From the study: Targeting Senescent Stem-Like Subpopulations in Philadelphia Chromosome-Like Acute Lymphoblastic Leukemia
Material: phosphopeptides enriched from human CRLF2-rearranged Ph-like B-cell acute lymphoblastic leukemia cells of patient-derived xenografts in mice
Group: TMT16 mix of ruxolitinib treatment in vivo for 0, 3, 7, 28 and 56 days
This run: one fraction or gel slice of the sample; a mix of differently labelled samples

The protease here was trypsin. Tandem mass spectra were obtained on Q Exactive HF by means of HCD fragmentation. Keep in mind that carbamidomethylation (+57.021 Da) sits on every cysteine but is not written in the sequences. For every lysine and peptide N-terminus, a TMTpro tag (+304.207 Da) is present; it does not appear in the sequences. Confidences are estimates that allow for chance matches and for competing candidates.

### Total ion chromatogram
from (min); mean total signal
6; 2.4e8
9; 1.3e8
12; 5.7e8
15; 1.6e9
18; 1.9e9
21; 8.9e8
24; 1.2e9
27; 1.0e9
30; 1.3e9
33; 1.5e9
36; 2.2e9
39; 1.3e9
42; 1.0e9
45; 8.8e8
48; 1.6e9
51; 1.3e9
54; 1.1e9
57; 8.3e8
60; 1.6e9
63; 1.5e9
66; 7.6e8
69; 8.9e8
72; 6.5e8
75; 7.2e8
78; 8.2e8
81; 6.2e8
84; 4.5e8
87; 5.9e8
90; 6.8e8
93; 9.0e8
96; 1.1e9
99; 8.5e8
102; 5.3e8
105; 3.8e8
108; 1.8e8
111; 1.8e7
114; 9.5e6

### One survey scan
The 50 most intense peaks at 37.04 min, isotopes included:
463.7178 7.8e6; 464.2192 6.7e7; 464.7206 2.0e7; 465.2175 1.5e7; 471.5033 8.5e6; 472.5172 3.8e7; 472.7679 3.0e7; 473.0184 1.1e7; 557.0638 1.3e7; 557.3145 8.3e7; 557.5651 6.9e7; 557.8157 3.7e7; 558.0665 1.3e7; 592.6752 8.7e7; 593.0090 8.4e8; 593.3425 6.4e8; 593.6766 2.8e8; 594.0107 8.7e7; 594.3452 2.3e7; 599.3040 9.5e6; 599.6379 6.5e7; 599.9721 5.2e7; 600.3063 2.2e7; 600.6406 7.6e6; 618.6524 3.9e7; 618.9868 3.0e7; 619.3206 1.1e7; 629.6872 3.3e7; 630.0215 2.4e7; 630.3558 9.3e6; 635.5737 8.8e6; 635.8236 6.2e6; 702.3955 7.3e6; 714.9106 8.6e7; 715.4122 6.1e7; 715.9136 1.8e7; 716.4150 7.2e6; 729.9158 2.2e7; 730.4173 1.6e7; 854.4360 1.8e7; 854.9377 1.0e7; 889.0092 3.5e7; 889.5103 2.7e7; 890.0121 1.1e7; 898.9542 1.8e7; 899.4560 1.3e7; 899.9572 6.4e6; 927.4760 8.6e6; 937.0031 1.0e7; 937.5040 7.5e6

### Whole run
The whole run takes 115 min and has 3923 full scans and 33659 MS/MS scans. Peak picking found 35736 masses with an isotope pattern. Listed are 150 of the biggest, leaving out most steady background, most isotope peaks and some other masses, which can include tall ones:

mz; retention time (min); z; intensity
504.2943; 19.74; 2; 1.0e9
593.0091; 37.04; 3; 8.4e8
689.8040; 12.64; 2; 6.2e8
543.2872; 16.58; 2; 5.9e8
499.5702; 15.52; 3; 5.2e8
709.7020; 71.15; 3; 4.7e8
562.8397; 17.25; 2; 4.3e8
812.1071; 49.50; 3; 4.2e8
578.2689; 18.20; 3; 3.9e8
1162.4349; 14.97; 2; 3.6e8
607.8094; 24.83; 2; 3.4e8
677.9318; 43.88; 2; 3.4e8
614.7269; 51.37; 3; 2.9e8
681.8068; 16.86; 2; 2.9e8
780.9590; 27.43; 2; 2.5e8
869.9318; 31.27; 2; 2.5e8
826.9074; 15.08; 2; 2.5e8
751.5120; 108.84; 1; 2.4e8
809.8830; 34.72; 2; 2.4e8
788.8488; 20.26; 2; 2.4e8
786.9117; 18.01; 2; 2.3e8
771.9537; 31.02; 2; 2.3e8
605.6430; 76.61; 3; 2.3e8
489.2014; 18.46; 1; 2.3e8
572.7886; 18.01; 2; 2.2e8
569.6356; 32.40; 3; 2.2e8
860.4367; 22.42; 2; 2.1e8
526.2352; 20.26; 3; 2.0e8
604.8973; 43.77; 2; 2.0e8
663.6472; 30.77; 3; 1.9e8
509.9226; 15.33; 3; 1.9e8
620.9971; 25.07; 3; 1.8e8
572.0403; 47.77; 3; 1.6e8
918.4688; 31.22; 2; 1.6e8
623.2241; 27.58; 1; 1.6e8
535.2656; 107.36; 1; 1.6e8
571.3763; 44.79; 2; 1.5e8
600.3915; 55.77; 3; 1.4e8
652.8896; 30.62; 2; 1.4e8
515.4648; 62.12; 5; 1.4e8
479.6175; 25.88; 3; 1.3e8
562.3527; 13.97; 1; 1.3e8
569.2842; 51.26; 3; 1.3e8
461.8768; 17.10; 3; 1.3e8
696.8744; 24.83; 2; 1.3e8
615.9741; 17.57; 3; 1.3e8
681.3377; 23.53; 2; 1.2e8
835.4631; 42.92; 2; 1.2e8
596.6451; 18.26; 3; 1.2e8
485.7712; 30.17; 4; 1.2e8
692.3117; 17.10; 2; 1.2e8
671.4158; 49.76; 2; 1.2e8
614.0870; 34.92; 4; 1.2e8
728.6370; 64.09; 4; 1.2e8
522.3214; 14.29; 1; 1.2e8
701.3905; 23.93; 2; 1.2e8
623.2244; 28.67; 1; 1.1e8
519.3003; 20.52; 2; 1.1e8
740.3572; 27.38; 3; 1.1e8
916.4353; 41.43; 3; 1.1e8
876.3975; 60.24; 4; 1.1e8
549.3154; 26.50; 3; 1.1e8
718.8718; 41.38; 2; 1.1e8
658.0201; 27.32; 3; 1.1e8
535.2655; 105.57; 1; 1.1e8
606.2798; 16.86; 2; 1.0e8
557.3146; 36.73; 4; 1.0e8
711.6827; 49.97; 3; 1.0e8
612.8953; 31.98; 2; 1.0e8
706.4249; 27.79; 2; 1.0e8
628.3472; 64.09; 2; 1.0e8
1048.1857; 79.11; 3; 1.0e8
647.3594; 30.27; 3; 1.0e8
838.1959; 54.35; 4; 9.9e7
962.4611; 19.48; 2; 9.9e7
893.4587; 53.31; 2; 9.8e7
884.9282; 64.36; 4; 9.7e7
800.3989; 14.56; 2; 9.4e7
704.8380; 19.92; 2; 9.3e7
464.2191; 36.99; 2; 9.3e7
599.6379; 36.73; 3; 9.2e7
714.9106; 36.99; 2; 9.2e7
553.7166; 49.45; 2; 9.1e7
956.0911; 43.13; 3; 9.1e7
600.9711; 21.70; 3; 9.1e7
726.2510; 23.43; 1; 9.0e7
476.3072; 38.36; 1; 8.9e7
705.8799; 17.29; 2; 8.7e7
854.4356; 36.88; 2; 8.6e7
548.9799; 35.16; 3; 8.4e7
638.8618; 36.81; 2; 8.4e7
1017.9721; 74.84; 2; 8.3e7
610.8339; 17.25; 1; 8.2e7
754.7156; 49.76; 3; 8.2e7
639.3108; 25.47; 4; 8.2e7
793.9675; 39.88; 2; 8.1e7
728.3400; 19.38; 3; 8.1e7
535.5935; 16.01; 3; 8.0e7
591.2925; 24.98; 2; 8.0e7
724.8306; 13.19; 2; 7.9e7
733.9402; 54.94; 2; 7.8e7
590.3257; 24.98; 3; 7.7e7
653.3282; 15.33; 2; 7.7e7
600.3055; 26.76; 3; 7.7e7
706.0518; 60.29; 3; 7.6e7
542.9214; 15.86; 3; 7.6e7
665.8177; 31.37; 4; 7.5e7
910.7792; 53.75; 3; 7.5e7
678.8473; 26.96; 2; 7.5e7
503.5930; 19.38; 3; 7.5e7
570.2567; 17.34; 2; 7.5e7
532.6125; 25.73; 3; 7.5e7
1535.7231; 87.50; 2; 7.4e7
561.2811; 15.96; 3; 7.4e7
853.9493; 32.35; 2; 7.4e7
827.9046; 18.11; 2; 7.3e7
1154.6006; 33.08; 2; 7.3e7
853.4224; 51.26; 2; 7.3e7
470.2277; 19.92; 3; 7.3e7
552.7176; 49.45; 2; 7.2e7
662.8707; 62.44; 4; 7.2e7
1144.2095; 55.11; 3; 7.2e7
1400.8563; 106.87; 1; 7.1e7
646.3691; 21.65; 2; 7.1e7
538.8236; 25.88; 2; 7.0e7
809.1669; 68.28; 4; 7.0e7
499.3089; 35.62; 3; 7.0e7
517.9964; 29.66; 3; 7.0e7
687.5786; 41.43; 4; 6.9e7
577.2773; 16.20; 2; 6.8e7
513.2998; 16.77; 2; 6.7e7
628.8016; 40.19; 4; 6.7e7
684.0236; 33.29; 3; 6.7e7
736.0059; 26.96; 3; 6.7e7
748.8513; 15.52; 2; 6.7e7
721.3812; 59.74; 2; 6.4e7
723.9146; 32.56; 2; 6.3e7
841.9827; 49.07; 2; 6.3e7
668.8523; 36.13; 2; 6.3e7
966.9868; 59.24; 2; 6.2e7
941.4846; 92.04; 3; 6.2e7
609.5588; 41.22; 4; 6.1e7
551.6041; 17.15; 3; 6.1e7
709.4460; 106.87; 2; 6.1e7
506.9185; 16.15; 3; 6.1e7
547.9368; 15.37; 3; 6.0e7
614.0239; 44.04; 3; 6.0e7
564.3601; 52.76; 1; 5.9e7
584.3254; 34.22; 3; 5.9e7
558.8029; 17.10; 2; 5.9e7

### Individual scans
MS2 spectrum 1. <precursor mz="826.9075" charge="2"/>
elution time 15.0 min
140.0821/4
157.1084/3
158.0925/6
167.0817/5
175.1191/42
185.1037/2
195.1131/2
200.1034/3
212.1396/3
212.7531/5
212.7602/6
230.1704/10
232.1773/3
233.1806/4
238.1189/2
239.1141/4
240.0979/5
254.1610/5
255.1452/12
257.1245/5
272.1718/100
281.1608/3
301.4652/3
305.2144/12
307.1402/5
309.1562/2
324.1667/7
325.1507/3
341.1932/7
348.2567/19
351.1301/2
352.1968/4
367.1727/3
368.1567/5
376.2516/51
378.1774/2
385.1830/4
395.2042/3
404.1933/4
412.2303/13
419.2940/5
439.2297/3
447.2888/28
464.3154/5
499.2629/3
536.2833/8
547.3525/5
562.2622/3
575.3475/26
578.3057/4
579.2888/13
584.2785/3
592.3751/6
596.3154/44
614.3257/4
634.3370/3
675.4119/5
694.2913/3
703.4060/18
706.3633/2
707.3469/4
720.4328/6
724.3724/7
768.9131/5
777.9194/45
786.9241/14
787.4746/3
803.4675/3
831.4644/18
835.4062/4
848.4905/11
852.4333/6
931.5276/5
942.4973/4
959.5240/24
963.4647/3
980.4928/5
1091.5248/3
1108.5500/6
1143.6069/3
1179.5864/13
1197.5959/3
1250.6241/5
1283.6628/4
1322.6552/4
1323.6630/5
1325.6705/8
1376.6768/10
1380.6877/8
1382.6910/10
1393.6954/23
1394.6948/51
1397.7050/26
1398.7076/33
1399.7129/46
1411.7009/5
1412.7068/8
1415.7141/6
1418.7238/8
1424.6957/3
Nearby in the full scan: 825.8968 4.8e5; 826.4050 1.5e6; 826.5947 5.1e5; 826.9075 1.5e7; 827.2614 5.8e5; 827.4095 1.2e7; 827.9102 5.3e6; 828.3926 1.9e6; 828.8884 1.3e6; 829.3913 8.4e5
Rank 1: AAQQQQPSAS(ph)PR
P(correct): 99%
Peak annotations: 157.1084 (y1-H2O); 158.0925 (y1-NH3); 175.1191 (y1); 200.1034 (AQ internal); 254.1610 (y2-H2O); 255.1452 (y2-NH3); 257.1245 (QQ internal); 272.1718 (y2); 305.2144 (intact tag); 341.1932 (y3-H3PO4); 348.2567 (a1); 376.2516 (b1); 385.1830 (QQQ internal); 412.2303 (y4-H3PO4); 419.2940 (a2); 447.2888 (b2); 499.2629 (y5-H3PO4); 547.3525 (a3); 575.3475 (b3); 596.3154 (y6-H3PO4); 675.4119 (a4); 694.2913 (y6); 703.4060 (b4); 724.3724 (y7-H3PO4); 777.9194 (p-H3PO4++); 803.4675 (a5); 831.4644 (b5); 852.4333 (y8-H3PO4); 931.5276 (a6); 942.4973 (b6-NH3); 959.5240 (b6); 980.4928 (y9-H3PO4); 1108.5500 (y10-H3PO4); 1143.6069 (b8); 1179.5864 (y11-H3PO4); 1283.6628 (b10-H3PO4)

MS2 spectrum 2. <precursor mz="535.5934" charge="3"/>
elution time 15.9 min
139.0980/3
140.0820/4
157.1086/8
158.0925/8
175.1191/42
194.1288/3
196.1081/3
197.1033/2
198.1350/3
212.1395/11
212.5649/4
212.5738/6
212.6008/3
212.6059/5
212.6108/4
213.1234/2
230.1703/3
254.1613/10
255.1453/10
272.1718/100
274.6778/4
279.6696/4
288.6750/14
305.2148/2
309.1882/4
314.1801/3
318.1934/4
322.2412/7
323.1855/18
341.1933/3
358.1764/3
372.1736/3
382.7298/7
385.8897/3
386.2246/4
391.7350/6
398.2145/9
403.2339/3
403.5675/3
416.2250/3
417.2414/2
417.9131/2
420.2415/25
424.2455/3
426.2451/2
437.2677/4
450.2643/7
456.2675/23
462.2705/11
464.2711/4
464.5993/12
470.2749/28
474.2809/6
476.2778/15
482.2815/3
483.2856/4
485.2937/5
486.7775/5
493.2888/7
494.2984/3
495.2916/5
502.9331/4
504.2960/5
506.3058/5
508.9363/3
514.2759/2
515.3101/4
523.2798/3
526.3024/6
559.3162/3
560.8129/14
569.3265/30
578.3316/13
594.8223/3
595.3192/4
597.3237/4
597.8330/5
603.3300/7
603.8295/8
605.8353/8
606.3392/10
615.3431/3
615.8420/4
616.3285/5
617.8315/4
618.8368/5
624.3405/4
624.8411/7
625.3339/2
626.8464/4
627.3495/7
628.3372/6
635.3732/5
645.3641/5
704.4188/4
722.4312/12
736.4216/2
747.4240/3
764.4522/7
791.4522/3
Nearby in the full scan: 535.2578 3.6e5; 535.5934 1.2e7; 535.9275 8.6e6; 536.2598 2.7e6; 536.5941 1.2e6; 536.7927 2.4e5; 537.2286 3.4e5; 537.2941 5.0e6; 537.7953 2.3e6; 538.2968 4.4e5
Rank 1: DRS(ph)PIRGS(ph)PR
P(correct): 99%
Peak annotations: 157.1086 (y1-H2O); 158.0925 (y1-NH3); 175.1191 (y1); 254.1613 (y2-H2O); 255.1453 (y2-NH3); 272.1718 (y2); 279.6696 (b2-H2O++); 288.6750 (b2++); 305.2148 (intact tag); 323.1855 (b3-H3PO4++); 341.1933 (y3-H3PO4); 372.1736 (b3++); 382.7298 (y7-H3PO4++); 398.2145 (y4-H3PO4); 420.2415 (b1); 502.9331 (p-H3PO4+++); 506.3058 (b6-H3PO4++); 559.3162 (b2-NH3); 645.3641 (b3-H3PO4); 764.4522 (y7-H3PO4)

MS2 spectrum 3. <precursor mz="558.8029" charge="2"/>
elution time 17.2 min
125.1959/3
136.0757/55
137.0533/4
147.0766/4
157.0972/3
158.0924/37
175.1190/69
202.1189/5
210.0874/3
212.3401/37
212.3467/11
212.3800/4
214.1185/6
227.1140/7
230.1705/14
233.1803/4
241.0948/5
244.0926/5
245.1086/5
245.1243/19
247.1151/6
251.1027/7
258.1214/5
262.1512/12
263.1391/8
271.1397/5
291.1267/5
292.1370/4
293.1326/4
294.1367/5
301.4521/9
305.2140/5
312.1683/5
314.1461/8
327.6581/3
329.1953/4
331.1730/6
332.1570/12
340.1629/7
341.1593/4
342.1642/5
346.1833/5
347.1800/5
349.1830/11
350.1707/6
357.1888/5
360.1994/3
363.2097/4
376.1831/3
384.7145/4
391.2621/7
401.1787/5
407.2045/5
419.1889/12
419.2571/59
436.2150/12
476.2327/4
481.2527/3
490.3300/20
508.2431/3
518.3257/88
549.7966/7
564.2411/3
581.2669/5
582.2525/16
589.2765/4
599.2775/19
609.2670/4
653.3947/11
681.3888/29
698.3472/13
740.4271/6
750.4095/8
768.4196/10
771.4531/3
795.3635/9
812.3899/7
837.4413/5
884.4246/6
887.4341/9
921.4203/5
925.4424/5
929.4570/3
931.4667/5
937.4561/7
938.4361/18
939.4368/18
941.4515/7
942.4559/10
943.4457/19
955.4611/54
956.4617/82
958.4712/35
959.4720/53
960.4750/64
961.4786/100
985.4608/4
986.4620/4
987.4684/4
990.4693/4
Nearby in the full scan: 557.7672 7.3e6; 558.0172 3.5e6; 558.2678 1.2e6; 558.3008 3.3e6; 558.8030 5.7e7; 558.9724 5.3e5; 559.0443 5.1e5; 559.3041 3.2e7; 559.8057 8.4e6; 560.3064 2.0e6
Rank 1: NVYSSSR
P(correct): 99%
Peak annotations: 136.0757 (Y immonium); 158.0924 (y1-NH3); 175.1190 (y1); 245.1243 (y2-NH3); 251.1027 (YS internal); 262.1512 (y2); 263.1391 (VY internal); 305.2140 (intact tag); 331.1730 (y3-H2O); 332.1570 (y3-NH3); 349.1830 (y3); 350.1707 (VYS internal); 391.2621 (a1); 419.1889 (y4-NH3); 419.2571 (b1); 436.2150 (y4); 490.3300 (a2); 518.3257 (b2); 549.7966 (p-H2O++); 581.2669 (y5-H2O); 582.2525 (y5-NH3); 599.2775 (y5); 653.3947 (a3); 681.3888 (b3); 698.3472 (y6); 740.4271 (a4); 750.4095 (b4-H2O); 768.4196 (b4); 837.4413 (b5-H2O)

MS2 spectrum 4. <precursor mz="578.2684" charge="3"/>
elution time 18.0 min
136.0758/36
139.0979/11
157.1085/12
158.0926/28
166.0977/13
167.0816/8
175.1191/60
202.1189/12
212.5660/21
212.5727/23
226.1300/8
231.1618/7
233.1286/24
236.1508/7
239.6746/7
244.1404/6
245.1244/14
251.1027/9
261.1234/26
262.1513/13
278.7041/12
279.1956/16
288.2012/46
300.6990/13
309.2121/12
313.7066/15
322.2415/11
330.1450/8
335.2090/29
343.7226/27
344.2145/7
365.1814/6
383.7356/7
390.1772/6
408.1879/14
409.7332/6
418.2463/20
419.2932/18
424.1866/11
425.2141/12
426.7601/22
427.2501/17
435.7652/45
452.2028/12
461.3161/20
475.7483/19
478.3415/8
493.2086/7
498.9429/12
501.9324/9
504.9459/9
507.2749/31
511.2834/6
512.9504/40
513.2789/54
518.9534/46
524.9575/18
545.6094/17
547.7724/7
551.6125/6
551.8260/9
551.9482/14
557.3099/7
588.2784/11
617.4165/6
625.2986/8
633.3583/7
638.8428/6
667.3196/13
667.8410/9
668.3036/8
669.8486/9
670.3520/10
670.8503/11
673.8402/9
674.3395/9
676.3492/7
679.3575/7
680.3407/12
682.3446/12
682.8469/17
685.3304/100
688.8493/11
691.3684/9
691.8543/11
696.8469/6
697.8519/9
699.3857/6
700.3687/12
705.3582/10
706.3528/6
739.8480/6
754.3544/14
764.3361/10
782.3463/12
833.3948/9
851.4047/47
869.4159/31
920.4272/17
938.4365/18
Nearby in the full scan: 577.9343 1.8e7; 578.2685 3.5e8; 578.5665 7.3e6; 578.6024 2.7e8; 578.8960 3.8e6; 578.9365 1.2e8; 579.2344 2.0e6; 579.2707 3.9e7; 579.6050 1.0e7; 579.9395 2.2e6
Rank 1: RRS(ph)PS(ph)PYYSR
P(correct): 99%
Peak annotations: 136.0758 (Y immonium); 157.1085 (y1-H2O); 158.0926 (y1-NH3); 175.1191 (y1); 231.1618 (b1++); 244.1404 (y2-H2O); 245.1244 (y2-NH3); 262.1513 (y2); 300.6990 (b2-NH3++); 309.2121 (b2++); 343.7226 (b3-H3PO4++); 408.1879 (y3-NH3); 424.1866 (PYY internal); 425.2141 (y3); 461.3161 (b1); 475.7483 (b5-H3PO4++); 545.6094 (p-H3PO4+++); 588.2784 (y4); 617.4165 (b2); 667.3196 (y5-H2O); 668.3036 (y5-NH3); 685.3304 (y5); 754.3544 (y6-H3PO4); 851.4047 (y7-H3PO4)

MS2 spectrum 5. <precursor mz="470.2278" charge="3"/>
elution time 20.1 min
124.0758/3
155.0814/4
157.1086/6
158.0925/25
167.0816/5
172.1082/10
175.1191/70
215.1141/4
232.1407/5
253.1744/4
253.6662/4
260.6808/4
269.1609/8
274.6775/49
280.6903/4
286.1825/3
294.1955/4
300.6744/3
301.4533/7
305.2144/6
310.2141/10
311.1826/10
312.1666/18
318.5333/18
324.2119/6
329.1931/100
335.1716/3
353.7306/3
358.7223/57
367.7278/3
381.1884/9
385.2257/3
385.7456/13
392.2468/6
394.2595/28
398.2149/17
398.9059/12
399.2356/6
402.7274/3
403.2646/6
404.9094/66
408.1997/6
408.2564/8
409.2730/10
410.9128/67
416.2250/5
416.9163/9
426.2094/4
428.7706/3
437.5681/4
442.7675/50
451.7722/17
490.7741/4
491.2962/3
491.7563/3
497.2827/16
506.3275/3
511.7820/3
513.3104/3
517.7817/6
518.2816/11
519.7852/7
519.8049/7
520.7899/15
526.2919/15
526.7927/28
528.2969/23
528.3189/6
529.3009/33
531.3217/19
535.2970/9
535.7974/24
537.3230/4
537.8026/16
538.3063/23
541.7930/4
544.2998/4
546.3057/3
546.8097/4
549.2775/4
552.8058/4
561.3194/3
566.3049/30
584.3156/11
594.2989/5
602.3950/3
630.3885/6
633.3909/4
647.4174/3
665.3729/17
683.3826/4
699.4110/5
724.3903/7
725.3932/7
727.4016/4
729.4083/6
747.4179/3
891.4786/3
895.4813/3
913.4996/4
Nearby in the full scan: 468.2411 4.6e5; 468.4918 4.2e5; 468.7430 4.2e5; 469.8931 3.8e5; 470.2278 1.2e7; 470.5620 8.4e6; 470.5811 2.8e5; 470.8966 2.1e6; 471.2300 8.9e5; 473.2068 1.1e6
Rank 1: SRVS(ph)VS(ph)PGR
P(correct): 99%
Peak annotations: 157.1086 (y1-H2O); 158.0925 (y1-NH3); 175.1191 (y1); 215.1141 (y2-NH3); 232.1407 (y2); 274.6775 (b2++); 305.2144 (intact tag); 311.1826 (y3-H2O); 312.1666 (y3-NH3); 324.2119 (b3++); 329.1931 (y3); 358.7223 (b4-H3PO4++); 392.2468 (b1); 398.2149 (y4-H3PO4); 408.2564 (b5-H3PO4++); 437.5681 (p-H3PO4+++); 491.7563 (b6-H3PO4++); 497.2827 (y5-H3PO4); 531.3217 (b2-NH3); 630.3885 (b3-NH3); 647.4174 (b3); 895.4813 (b5-H2O)

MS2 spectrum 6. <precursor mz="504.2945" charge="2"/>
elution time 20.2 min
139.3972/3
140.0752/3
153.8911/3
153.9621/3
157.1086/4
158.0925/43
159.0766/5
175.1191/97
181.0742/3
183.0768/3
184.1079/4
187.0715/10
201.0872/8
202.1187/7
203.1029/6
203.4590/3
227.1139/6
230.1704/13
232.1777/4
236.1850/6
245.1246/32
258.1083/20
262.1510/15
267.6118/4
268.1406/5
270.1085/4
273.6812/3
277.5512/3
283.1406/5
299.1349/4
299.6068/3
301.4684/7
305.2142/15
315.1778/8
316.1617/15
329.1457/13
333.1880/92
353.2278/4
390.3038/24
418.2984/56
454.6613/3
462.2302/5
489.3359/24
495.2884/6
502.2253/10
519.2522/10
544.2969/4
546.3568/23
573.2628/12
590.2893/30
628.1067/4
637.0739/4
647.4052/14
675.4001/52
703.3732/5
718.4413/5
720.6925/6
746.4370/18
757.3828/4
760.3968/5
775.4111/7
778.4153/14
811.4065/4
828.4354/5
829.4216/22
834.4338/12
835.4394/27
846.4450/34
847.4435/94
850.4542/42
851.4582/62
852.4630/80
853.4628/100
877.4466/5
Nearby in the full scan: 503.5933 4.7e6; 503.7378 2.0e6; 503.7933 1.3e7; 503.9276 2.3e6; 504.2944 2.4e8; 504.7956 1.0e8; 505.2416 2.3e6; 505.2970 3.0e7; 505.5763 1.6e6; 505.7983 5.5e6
Rank 1: IAGEASR
P(correct): 99%
Peak annotations: 157.1086 (y1-H2O); 158.0925 (y1-NH3); 159.0766 (AS internal); 175.1191 (y1); 183.0768 (EA-H2O internal); 187.0715 (GE internal); 201.0872 (EA internal); 245.1246 (y2-NH3); 258.1083 (AGE internal); 262.1510 (y2); 305.2142 (intact tag); 315.1778 (y3-H2O); 316.1617 (y3-NH3); 329.1457 (AGEA internal); 333.1880 (y3); 390.3038 (a1); 418.2984 (b1); 462.2302 (y4); 489.3359 (b2); 495.2884 (p-H2O++); 502.2253 (y5-NH3); 519.2522 (y5); 546.3568 (b3); 573.2628 (y6-NH3); 590.2893 (y6); 647.4052 (a4); 675.4001 (b4); 718.4413 (a5); 746.4370 (b5)

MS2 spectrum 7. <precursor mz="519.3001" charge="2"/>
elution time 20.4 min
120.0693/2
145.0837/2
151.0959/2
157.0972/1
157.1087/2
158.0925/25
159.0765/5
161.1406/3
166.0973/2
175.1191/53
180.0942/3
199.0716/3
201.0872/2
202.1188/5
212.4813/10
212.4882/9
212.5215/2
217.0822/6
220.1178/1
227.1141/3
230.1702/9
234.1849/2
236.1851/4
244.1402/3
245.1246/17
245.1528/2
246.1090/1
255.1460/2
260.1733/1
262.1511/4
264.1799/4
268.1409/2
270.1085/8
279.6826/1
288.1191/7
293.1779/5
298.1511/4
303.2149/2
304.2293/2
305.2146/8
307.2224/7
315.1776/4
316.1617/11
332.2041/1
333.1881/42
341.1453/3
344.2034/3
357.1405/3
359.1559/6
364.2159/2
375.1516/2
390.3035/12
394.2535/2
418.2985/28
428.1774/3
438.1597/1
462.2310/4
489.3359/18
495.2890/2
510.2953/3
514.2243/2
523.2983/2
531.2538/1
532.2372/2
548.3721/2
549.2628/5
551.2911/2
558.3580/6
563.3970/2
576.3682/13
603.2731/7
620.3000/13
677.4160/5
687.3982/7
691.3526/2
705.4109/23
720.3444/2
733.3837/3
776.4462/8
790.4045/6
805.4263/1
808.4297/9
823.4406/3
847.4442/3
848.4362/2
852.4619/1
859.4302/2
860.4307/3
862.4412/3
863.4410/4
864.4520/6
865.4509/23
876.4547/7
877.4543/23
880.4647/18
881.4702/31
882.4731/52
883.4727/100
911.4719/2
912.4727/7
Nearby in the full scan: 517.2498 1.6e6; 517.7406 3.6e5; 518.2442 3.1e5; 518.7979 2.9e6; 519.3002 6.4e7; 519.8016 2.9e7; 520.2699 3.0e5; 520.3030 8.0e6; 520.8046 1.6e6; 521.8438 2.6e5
Rank 1: IASEASR
P(correct): 99%
Peak annotations: 157.1087 (y1-H2O); 158.0925 (y1-NH3); 175.1191 (y1); 244.1402 (y2-H2O); 245.1246 (y2-NH3); 262.1511 (y2); 270.1085 (ASE-H2O internal); 288.1191 (ASE internal); 305.2146 (intact tag); 315.1776 (y3-H2O); 316.1617 (y3-NH3); 333.1881 (y3); 359.1559 (ASEA internal); 375.1516 (SEAS internal); 390.3035 (a1); 418.2985 (b1); 462.2310 (y4); 489.3359 (b2); 510.2953 (p-H2O++); 531.2538 (y5-H2O); 532.2372 (y5-NH3); 548.3721 (a3); 549.2628 (y5); 558.3580 (b3-H2O); 576.3682 (b3); 603.2731 (y6-NH3); 620.3000 (y6); 677.4160 (a4); 687.3982 (b4-H2O); 705.4109 (b4); 776.4462 (b5)

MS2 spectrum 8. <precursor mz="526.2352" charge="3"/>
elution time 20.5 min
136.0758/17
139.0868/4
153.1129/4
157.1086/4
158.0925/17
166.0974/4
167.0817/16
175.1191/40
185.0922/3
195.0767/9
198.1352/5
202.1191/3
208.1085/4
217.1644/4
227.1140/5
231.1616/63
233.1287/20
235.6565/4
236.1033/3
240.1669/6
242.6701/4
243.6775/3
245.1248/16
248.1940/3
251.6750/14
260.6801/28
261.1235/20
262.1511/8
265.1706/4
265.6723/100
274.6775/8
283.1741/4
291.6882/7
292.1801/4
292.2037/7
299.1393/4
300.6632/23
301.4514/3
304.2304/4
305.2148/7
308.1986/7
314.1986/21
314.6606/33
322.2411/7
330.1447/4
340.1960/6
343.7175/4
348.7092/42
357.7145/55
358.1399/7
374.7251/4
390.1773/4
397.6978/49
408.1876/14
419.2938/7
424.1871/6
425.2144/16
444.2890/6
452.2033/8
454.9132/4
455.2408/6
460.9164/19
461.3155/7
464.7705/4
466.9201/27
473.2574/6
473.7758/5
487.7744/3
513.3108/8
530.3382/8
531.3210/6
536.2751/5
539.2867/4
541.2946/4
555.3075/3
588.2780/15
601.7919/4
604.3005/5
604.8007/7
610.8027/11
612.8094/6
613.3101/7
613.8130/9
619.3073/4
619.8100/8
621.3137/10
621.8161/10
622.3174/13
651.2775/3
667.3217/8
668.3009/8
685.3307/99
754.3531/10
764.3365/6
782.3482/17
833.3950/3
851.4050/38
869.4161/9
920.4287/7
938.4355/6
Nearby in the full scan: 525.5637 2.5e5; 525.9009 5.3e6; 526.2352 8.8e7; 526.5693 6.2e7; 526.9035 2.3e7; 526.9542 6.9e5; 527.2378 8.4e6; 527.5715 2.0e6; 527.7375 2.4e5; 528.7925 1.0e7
Against scan 4, the neutral mass is about 156.10 Da lighter. Recurring here: scan 4's b1, b1++, y1, y2, y3, y4 and y5.
Rank 1: RS(ph)PS(ph)PYYSR
P(correct): 99%
Peak annotations: 136.0758 (Y immonium); 157.1086 (y1-H2O); 158.0925 (y1-NH3); 175.1191 (y1); 231.1616 (b1++); 233.1287 (PY-CO internal); 245.1248 (y2-NH3); 261.1235 (PY internal); 262.1511 (y2); 265.6723 (b2-H3PO4++); 305.2148 (intact tag); 314.1986 (b3-H3PO4++); 314.6606 (b2++); 397.6978 (b4-H3PO4++); 408.1876 (y3-NH3); 424.1871 (PYY internal); 425.2144 (y3); 461.3155 (b1); 530.3382 (b2-H3PO4); 588.2780 (y4); 667.3217 (y5-H2O); 668.3009 (y5-NH3); 685.3307 (y5); 754.3531 (y6-H3PO4); 851.4050 (y7-H3PO4)

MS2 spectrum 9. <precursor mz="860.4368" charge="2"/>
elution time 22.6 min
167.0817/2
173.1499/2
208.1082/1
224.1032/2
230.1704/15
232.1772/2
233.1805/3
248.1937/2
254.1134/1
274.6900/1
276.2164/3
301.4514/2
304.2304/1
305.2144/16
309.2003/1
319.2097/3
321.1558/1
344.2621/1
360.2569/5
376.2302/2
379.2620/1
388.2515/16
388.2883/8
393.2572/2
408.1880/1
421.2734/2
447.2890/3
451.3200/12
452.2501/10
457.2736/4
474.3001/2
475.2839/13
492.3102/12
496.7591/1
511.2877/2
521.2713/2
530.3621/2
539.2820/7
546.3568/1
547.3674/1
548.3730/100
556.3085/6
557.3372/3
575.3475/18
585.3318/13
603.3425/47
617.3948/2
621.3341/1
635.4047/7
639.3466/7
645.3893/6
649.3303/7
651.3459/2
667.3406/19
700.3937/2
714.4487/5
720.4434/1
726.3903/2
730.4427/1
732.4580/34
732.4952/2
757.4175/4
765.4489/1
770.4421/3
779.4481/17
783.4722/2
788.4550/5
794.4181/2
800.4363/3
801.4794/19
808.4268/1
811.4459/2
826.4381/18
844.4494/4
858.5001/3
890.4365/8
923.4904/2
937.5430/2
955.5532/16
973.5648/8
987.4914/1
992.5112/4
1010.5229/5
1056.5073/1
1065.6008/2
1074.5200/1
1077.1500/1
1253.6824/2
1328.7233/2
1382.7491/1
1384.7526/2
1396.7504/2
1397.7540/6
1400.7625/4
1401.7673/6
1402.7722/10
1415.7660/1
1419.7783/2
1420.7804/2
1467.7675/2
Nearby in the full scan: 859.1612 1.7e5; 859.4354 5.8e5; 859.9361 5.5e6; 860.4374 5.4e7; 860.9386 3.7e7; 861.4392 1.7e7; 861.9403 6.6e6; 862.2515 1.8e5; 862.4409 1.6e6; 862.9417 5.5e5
Rank 1: M(ox)SQPGS(ph)PSPK
P(correct): 98%
Peak annotations: 305.2144 (intact tag); 451.3200 (y1); 452.2501 (b1); 475.2839 (b2-CH4SO); 511.2877 (a2); 521.2713 (b2-H2O); 530.3621 (y2-H2O); 539.2820 (b2); 548.3730 (y2); 603.3425 (b3-CH4SO); 617.3948 (y3-H2O); 635.4047 (y3); 639.3466 (a3); 649.3303 (b3-H2O); 667.3406 (b3); 700.3937 (b4-CH4SO); 714.4487 (y4-H2O); 732.4580 (y4); 757.4175 (b5-CH4SO); 801.4794 (y5-H3PO4); 811.4459 (p-H3PO4++); 858.5001 (y6-H3PO4); 890.4365 (b6-H3PO4); 955.5532 (y7-H3PO4); 987.4914 (b7-H3PO4); 1074.5200 (b8-H3PO4)

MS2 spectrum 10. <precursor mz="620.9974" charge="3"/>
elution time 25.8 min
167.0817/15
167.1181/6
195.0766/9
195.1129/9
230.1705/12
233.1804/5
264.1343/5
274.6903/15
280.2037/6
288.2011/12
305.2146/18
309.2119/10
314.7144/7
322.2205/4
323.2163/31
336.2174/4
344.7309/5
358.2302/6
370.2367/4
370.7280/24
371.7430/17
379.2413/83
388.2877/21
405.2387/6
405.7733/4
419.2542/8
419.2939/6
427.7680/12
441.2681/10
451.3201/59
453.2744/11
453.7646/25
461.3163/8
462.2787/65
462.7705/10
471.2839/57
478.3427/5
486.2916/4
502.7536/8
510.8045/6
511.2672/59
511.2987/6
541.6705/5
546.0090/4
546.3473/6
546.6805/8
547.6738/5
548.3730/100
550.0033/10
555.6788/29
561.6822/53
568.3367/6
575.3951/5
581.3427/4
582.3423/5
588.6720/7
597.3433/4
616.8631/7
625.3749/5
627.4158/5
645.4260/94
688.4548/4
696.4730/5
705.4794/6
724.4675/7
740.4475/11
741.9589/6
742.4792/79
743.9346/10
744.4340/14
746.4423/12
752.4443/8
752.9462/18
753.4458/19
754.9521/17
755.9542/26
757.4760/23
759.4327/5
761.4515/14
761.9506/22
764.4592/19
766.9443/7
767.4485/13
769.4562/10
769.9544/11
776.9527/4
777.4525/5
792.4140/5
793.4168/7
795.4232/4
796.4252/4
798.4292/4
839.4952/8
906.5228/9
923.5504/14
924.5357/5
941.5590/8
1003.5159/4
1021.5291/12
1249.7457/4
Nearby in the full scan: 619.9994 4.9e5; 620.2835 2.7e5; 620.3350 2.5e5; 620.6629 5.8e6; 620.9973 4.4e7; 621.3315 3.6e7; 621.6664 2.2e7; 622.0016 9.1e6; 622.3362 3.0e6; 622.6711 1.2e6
Rank 1: RRAS(ph)PS(ph)PPPK
P(correct): 99%
Peak annotations: 167.1181 (PP-CO internal); 195.1129 (PP internal); 274.6903 (y2++); 305.2146 (intact tag); 309.2119 (b2++); 323.2163 (y3++); 336.2174 (b3-NH3++); 344.7309 (b3++); 371.7430 (y4++); 379.2413 (b4-H3PO4++); 427.7680 (b5-H3PO4++); 451.3201 (y1); 461.3163 (b1); 511.2672 (b6-H3PO4++); 548.3730 (y2); 627.4158 (y3-H2O); 645.4260 (y3); 688.4548 (b3); 724.4675 (y4-H2O); 742.4792 (y4); 757.4760 (b4-H3PO4); 1021.5291 (b6-H3PO4)

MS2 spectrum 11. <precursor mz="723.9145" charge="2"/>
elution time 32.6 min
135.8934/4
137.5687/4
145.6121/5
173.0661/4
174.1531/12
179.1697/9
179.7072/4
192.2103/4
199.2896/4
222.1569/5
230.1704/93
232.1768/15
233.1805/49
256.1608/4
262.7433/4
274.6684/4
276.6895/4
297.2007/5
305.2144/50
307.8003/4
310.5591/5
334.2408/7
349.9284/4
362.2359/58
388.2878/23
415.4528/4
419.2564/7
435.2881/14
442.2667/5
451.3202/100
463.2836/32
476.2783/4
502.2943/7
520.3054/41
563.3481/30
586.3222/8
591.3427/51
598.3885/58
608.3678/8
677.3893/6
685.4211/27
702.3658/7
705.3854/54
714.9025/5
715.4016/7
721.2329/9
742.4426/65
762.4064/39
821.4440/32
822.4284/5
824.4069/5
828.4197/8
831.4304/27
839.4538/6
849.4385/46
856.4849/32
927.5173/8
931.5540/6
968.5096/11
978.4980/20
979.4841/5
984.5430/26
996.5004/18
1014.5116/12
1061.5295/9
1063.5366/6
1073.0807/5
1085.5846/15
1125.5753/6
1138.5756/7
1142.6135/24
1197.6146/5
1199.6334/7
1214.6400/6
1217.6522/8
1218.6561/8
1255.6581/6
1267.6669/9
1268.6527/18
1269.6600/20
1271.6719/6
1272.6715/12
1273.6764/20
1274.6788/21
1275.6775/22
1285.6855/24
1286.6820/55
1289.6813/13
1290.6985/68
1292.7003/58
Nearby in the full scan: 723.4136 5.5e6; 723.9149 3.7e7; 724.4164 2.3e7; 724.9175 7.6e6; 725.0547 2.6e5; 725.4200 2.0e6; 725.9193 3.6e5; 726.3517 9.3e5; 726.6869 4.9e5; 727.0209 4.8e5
Rank 1: GTGANGSFK
P(correct): 99%
Peak annotations: 305.2144 (intact tag); 334.2408 (a1); 362.2359 (b1); 435.2881 (a2); 451.3202 (y1); 463.2836 (b2); 502.2943 (b3-H2O); 520.3054 (b3); 563.3481 (a4); 591.3427 (b4); 598.3885 (y2); 677.3893 (a5); 685.4211 (y3); 705.3854 (b5); 714.9025 (p-H2O++); 715.4016 (p-NH3++); 742.4426 (y4); 762.4064 (b6); 821.4440 (a7); 831.4304 (b7-H2O); 839.4538 (y5-NH3); 849.4385 (b7); 856.4849 (y5); 927.5173 (y6); 968.5096 (a8); 978.4980 (b8-H2O); 979.4841 (b8-NH3); 984.5430 (y7); 996.5004 (b8); 1085.5846 (y8)

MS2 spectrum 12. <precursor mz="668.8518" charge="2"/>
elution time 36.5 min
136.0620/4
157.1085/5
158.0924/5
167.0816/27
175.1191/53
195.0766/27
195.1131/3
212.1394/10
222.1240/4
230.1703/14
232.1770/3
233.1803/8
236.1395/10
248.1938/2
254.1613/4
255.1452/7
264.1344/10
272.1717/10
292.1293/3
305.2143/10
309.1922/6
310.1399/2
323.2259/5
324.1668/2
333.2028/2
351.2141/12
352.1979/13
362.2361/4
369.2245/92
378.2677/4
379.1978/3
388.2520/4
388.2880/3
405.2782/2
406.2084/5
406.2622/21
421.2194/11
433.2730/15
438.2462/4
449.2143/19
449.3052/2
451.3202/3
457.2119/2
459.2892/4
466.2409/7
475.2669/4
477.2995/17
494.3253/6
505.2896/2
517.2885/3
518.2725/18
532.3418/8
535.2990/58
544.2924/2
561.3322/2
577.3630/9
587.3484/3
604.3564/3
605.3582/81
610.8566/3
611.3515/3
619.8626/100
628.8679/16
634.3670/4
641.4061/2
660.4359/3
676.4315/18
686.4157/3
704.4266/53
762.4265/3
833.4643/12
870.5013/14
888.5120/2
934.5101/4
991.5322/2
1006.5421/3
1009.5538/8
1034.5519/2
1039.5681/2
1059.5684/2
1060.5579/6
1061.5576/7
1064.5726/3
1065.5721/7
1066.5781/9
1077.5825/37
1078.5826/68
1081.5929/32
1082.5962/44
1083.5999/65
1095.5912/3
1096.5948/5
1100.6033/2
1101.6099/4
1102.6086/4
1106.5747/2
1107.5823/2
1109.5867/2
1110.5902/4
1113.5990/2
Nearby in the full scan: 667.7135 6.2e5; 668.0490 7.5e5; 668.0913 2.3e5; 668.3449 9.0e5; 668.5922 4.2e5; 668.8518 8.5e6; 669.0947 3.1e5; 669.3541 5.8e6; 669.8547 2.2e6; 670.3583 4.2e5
Rank 1: TAQVPS(ph)PPR
P(correct): 99%
Peak annotations: 157.1085 (y1-H2O); 158.0924 (y1-NH3); 175.1191 (y1); 195.1131 (PP internal); 254.1613 (y2-H2O); 255.1452 (y2-NH3); 272.1717 (y2); 305.2143 (intact tag); 351.2141 (y3-H2O); 352.1979 (y3-NH3); 369.2245 (y3); 378.2677 (a1); 406.2622 (b1); 438.2462 (y4-H3PO4); 449.3052 (a2); 459.2892 (b2-H2O); 477.2995 (b2); 535.2990 (y5-H3PO4); 577.3630 (a3); 587.3484 (b3-H2O); 605.3582 (b3); 619.8626 (p-H3PO4++); 634.3670 (y6-H3PO4); 676.4315 (a4); 686.4157 (b4-H2O); 704.4266 (b4); 762.4265 (y7-H3PO4); 833.4643 (y8-H3PO4); 870.5013 (b6-H3PO4)

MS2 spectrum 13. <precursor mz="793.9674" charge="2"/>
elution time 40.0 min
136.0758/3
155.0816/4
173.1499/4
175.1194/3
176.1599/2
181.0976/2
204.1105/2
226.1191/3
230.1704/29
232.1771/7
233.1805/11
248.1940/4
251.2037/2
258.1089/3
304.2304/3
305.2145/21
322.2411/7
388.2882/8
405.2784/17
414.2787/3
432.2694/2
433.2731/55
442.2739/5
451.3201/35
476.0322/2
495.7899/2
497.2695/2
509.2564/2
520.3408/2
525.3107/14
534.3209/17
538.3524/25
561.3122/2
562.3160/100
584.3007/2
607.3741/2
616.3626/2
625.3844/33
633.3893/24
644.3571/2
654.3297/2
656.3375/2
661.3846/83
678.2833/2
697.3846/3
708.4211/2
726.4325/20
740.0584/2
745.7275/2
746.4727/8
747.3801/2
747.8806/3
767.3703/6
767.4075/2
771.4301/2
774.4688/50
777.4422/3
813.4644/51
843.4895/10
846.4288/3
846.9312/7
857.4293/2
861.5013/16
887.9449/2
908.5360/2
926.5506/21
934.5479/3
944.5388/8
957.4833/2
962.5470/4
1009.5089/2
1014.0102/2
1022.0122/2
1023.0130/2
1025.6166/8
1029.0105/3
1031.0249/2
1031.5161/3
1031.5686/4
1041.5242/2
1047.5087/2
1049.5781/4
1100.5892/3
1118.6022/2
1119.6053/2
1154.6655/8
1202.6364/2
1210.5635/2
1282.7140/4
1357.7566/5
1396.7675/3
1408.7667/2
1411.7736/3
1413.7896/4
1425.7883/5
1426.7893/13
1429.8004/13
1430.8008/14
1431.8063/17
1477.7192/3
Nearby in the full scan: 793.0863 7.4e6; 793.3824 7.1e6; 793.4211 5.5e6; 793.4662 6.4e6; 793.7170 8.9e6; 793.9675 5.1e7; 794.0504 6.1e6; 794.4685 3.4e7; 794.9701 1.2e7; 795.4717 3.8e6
Rank 1: QEVISTSSK
P(correct): 99%
Peak annotations: 305.2145 (intact tag); 405.2784 (a1); 433.2731 (b1); 451.3201 (y1); 520.3408 (y2-H2O); 534.3209 (a2); 538.3524 (y2); 562.3160 (b2); 607.3741 (y3-H2O); 625.3844 (y3); 633.3893 (a3); 644.3571 (b3-NH3); 661.3846 (b3); 708.4211 (y4-H2O); 726.4325 (y4); 746.4727 (a4); 774.4688 (b4); 813.4644 (y5); 843.4895 (b5-H2O); 861.5013 (b5); 908.5360 (y6-H2O); 926.5506 (y6); 934.5479 (a6); 944.5388 (b6-H2O); 962.5470 (b6); 1025.6166 (y7); 1031.5686 (b7-H2O); 1049.5781 (b7); 1118.6022 (b8-H2O); 1119.6053 (b8-H2O iso1); 1154.6655 (y8)

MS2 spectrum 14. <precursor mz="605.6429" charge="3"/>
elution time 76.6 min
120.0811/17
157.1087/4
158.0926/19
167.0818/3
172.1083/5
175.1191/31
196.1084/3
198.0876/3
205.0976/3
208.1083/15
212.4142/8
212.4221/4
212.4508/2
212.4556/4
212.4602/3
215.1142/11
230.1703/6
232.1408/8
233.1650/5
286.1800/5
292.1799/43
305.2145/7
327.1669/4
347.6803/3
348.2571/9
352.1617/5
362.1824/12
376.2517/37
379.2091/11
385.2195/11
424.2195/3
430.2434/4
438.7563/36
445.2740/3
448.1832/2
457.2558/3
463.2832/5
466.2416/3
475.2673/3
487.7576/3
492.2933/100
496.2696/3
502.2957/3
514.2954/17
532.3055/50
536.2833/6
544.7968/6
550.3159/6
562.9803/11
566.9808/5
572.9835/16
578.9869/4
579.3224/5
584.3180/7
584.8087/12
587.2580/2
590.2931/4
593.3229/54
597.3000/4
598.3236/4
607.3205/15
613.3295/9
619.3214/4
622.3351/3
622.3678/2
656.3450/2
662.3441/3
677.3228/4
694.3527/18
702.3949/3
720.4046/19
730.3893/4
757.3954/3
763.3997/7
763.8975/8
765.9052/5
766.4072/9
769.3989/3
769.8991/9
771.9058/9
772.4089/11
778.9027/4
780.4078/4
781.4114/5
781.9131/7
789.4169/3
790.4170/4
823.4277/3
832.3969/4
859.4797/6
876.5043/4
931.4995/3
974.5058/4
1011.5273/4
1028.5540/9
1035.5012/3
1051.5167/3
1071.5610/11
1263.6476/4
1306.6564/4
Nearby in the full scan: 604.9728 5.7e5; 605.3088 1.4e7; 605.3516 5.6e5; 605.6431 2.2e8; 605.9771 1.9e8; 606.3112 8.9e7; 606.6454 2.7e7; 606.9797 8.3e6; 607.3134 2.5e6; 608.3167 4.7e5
Rank 1: ASS(ph)PPDRIDIFGR
P(correct): 99%
Peak annotations: 120.0811 (F immonium); 157.1087 (y1-H2O); 158.0926 (y1-NH3); 175.1191 (y1); 205.0976 (FG internal); 215.1142 (y2-NH3); 232.1408 (y2); 305.2145 (intact tag); 348.2571 (a1); 362.1824 (y3-NH3); 376.2517 (b1); 379.2091 (y3); 385.2195 (DRI internal); 430.2434 (y7-NH3++); 438.7563 (y7++); 445.2740 (b2-H2O); 463.2832 (b2); 466.2416 (PPDR internal); 475.2673 (y4-NH3); 487.7576 (y8-NH3++); 492.2933 (y4); 496.2696 (y8++); 532.3055 (b3-H3PO4); 536.2833 (y9-NH3++); 544.7968 (y9++); 572.9835 (p-H3PO4+++); 579.3224 (PPDRI internal); 584.3180 (y10-H2O++); 584.8087 (y10-NH3++); 590.2931 (y5-NH3); 593.3229 (y10++); 597.3000 (PDRID internal); 607.3205 (y5); 613.3295 (b9-H3PO4++); 694.3527 (PPDRID internal); 702.3949 (y6-H2O); 720.4046 (y6); 859.4797 (y7-NH3); 876.5043 (y7); 974.5058 (y8-NH3); 1071.5610 (y9-NH3)

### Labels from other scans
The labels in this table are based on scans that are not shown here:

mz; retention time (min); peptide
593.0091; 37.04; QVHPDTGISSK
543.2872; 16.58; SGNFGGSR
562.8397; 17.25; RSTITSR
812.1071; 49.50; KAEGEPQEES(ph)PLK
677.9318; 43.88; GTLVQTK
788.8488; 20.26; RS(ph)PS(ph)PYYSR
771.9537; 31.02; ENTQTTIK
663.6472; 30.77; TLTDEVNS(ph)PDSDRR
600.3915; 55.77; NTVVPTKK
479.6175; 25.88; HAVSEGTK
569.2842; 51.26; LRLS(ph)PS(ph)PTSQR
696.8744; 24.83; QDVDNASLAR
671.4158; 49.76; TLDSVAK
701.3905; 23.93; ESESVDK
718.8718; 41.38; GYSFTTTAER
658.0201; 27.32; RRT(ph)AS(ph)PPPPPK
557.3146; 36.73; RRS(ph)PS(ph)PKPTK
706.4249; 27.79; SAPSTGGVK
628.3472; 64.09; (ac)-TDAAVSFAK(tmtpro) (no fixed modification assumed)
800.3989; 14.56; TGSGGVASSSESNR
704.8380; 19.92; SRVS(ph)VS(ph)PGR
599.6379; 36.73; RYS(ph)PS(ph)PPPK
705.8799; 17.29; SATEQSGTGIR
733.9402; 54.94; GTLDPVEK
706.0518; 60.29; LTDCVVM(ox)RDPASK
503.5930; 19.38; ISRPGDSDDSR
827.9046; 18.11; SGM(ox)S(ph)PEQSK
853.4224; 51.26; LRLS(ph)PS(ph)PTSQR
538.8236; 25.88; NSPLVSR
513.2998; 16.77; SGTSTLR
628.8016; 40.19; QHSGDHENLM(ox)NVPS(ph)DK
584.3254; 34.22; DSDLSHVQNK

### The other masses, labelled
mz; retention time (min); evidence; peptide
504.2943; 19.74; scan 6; IAGEASR
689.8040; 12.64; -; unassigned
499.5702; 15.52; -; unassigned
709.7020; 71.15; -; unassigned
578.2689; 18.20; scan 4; RRS(ph)PS(ph)PYYSR
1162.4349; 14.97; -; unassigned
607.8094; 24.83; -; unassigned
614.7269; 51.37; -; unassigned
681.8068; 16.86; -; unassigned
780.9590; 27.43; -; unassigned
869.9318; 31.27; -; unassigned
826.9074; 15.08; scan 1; AAQQQQPSAS(ph)PR
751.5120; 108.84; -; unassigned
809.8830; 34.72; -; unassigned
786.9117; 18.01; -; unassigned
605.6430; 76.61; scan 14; ASS(ph)PPDRIDIFGR
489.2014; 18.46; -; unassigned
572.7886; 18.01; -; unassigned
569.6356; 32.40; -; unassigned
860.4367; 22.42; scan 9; M(ox)SQPGS(ph)PSPK
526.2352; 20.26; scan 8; RS(ph)PS(ph)PYYSR
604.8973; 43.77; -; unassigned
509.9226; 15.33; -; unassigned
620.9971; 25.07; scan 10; RRAS(ph)PS(ph)PPPK
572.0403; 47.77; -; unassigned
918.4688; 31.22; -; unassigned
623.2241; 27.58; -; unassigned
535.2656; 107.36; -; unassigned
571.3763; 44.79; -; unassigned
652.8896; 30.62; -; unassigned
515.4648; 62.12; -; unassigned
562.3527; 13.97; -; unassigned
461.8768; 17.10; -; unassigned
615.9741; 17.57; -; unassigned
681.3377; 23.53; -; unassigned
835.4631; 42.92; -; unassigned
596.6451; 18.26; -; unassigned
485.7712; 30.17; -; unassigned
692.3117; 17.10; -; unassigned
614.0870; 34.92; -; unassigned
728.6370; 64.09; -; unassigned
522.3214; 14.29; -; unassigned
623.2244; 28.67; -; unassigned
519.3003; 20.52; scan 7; IASEASR
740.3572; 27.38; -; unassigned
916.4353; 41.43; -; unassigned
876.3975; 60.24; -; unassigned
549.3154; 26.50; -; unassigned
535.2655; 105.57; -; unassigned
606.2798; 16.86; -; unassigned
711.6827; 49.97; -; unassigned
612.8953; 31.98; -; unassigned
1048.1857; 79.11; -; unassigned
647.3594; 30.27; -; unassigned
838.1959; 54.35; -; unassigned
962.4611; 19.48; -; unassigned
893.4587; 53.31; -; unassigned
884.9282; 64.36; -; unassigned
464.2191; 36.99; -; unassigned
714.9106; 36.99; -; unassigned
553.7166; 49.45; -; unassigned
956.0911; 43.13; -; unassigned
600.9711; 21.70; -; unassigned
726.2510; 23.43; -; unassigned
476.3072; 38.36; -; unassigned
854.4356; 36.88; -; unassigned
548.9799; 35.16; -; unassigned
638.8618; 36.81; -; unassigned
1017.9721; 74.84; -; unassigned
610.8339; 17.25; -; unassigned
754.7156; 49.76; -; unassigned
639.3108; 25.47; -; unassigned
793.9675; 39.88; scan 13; QEVISTSSK
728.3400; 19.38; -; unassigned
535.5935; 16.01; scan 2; DRS(ph)PIRGS(ph)PR
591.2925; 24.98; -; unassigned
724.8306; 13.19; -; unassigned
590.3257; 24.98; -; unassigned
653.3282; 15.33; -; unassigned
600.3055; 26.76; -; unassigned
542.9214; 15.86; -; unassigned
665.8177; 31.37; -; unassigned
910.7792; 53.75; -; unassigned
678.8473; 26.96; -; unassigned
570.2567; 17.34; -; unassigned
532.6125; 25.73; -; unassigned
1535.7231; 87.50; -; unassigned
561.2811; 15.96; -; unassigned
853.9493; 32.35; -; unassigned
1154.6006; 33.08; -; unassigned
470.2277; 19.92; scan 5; SRVS(ph)VS(ph)PGR
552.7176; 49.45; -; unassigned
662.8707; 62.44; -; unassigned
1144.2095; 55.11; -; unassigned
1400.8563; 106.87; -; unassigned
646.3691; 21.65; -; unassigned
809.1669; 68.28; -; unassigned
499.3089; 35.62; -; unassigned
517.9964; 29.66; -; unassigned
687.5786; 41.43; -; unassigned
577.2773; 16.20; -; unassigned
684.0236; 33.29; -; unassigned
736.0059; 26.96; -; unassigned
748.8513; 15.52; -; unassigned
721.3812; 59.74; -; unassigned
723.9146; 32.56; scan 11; GTGANGSFK
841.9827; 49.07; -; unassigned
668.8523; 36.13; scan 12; TAQVPS(ph)PPR
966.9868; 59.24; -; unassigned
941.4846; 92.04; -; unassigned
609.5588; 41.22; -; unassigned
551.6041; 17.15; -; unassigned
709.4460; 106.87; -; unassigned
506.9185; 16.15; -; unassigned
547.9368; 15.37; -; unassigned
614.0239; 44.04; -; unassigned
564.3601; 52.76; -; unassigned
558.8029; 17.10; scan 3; NVYSSSR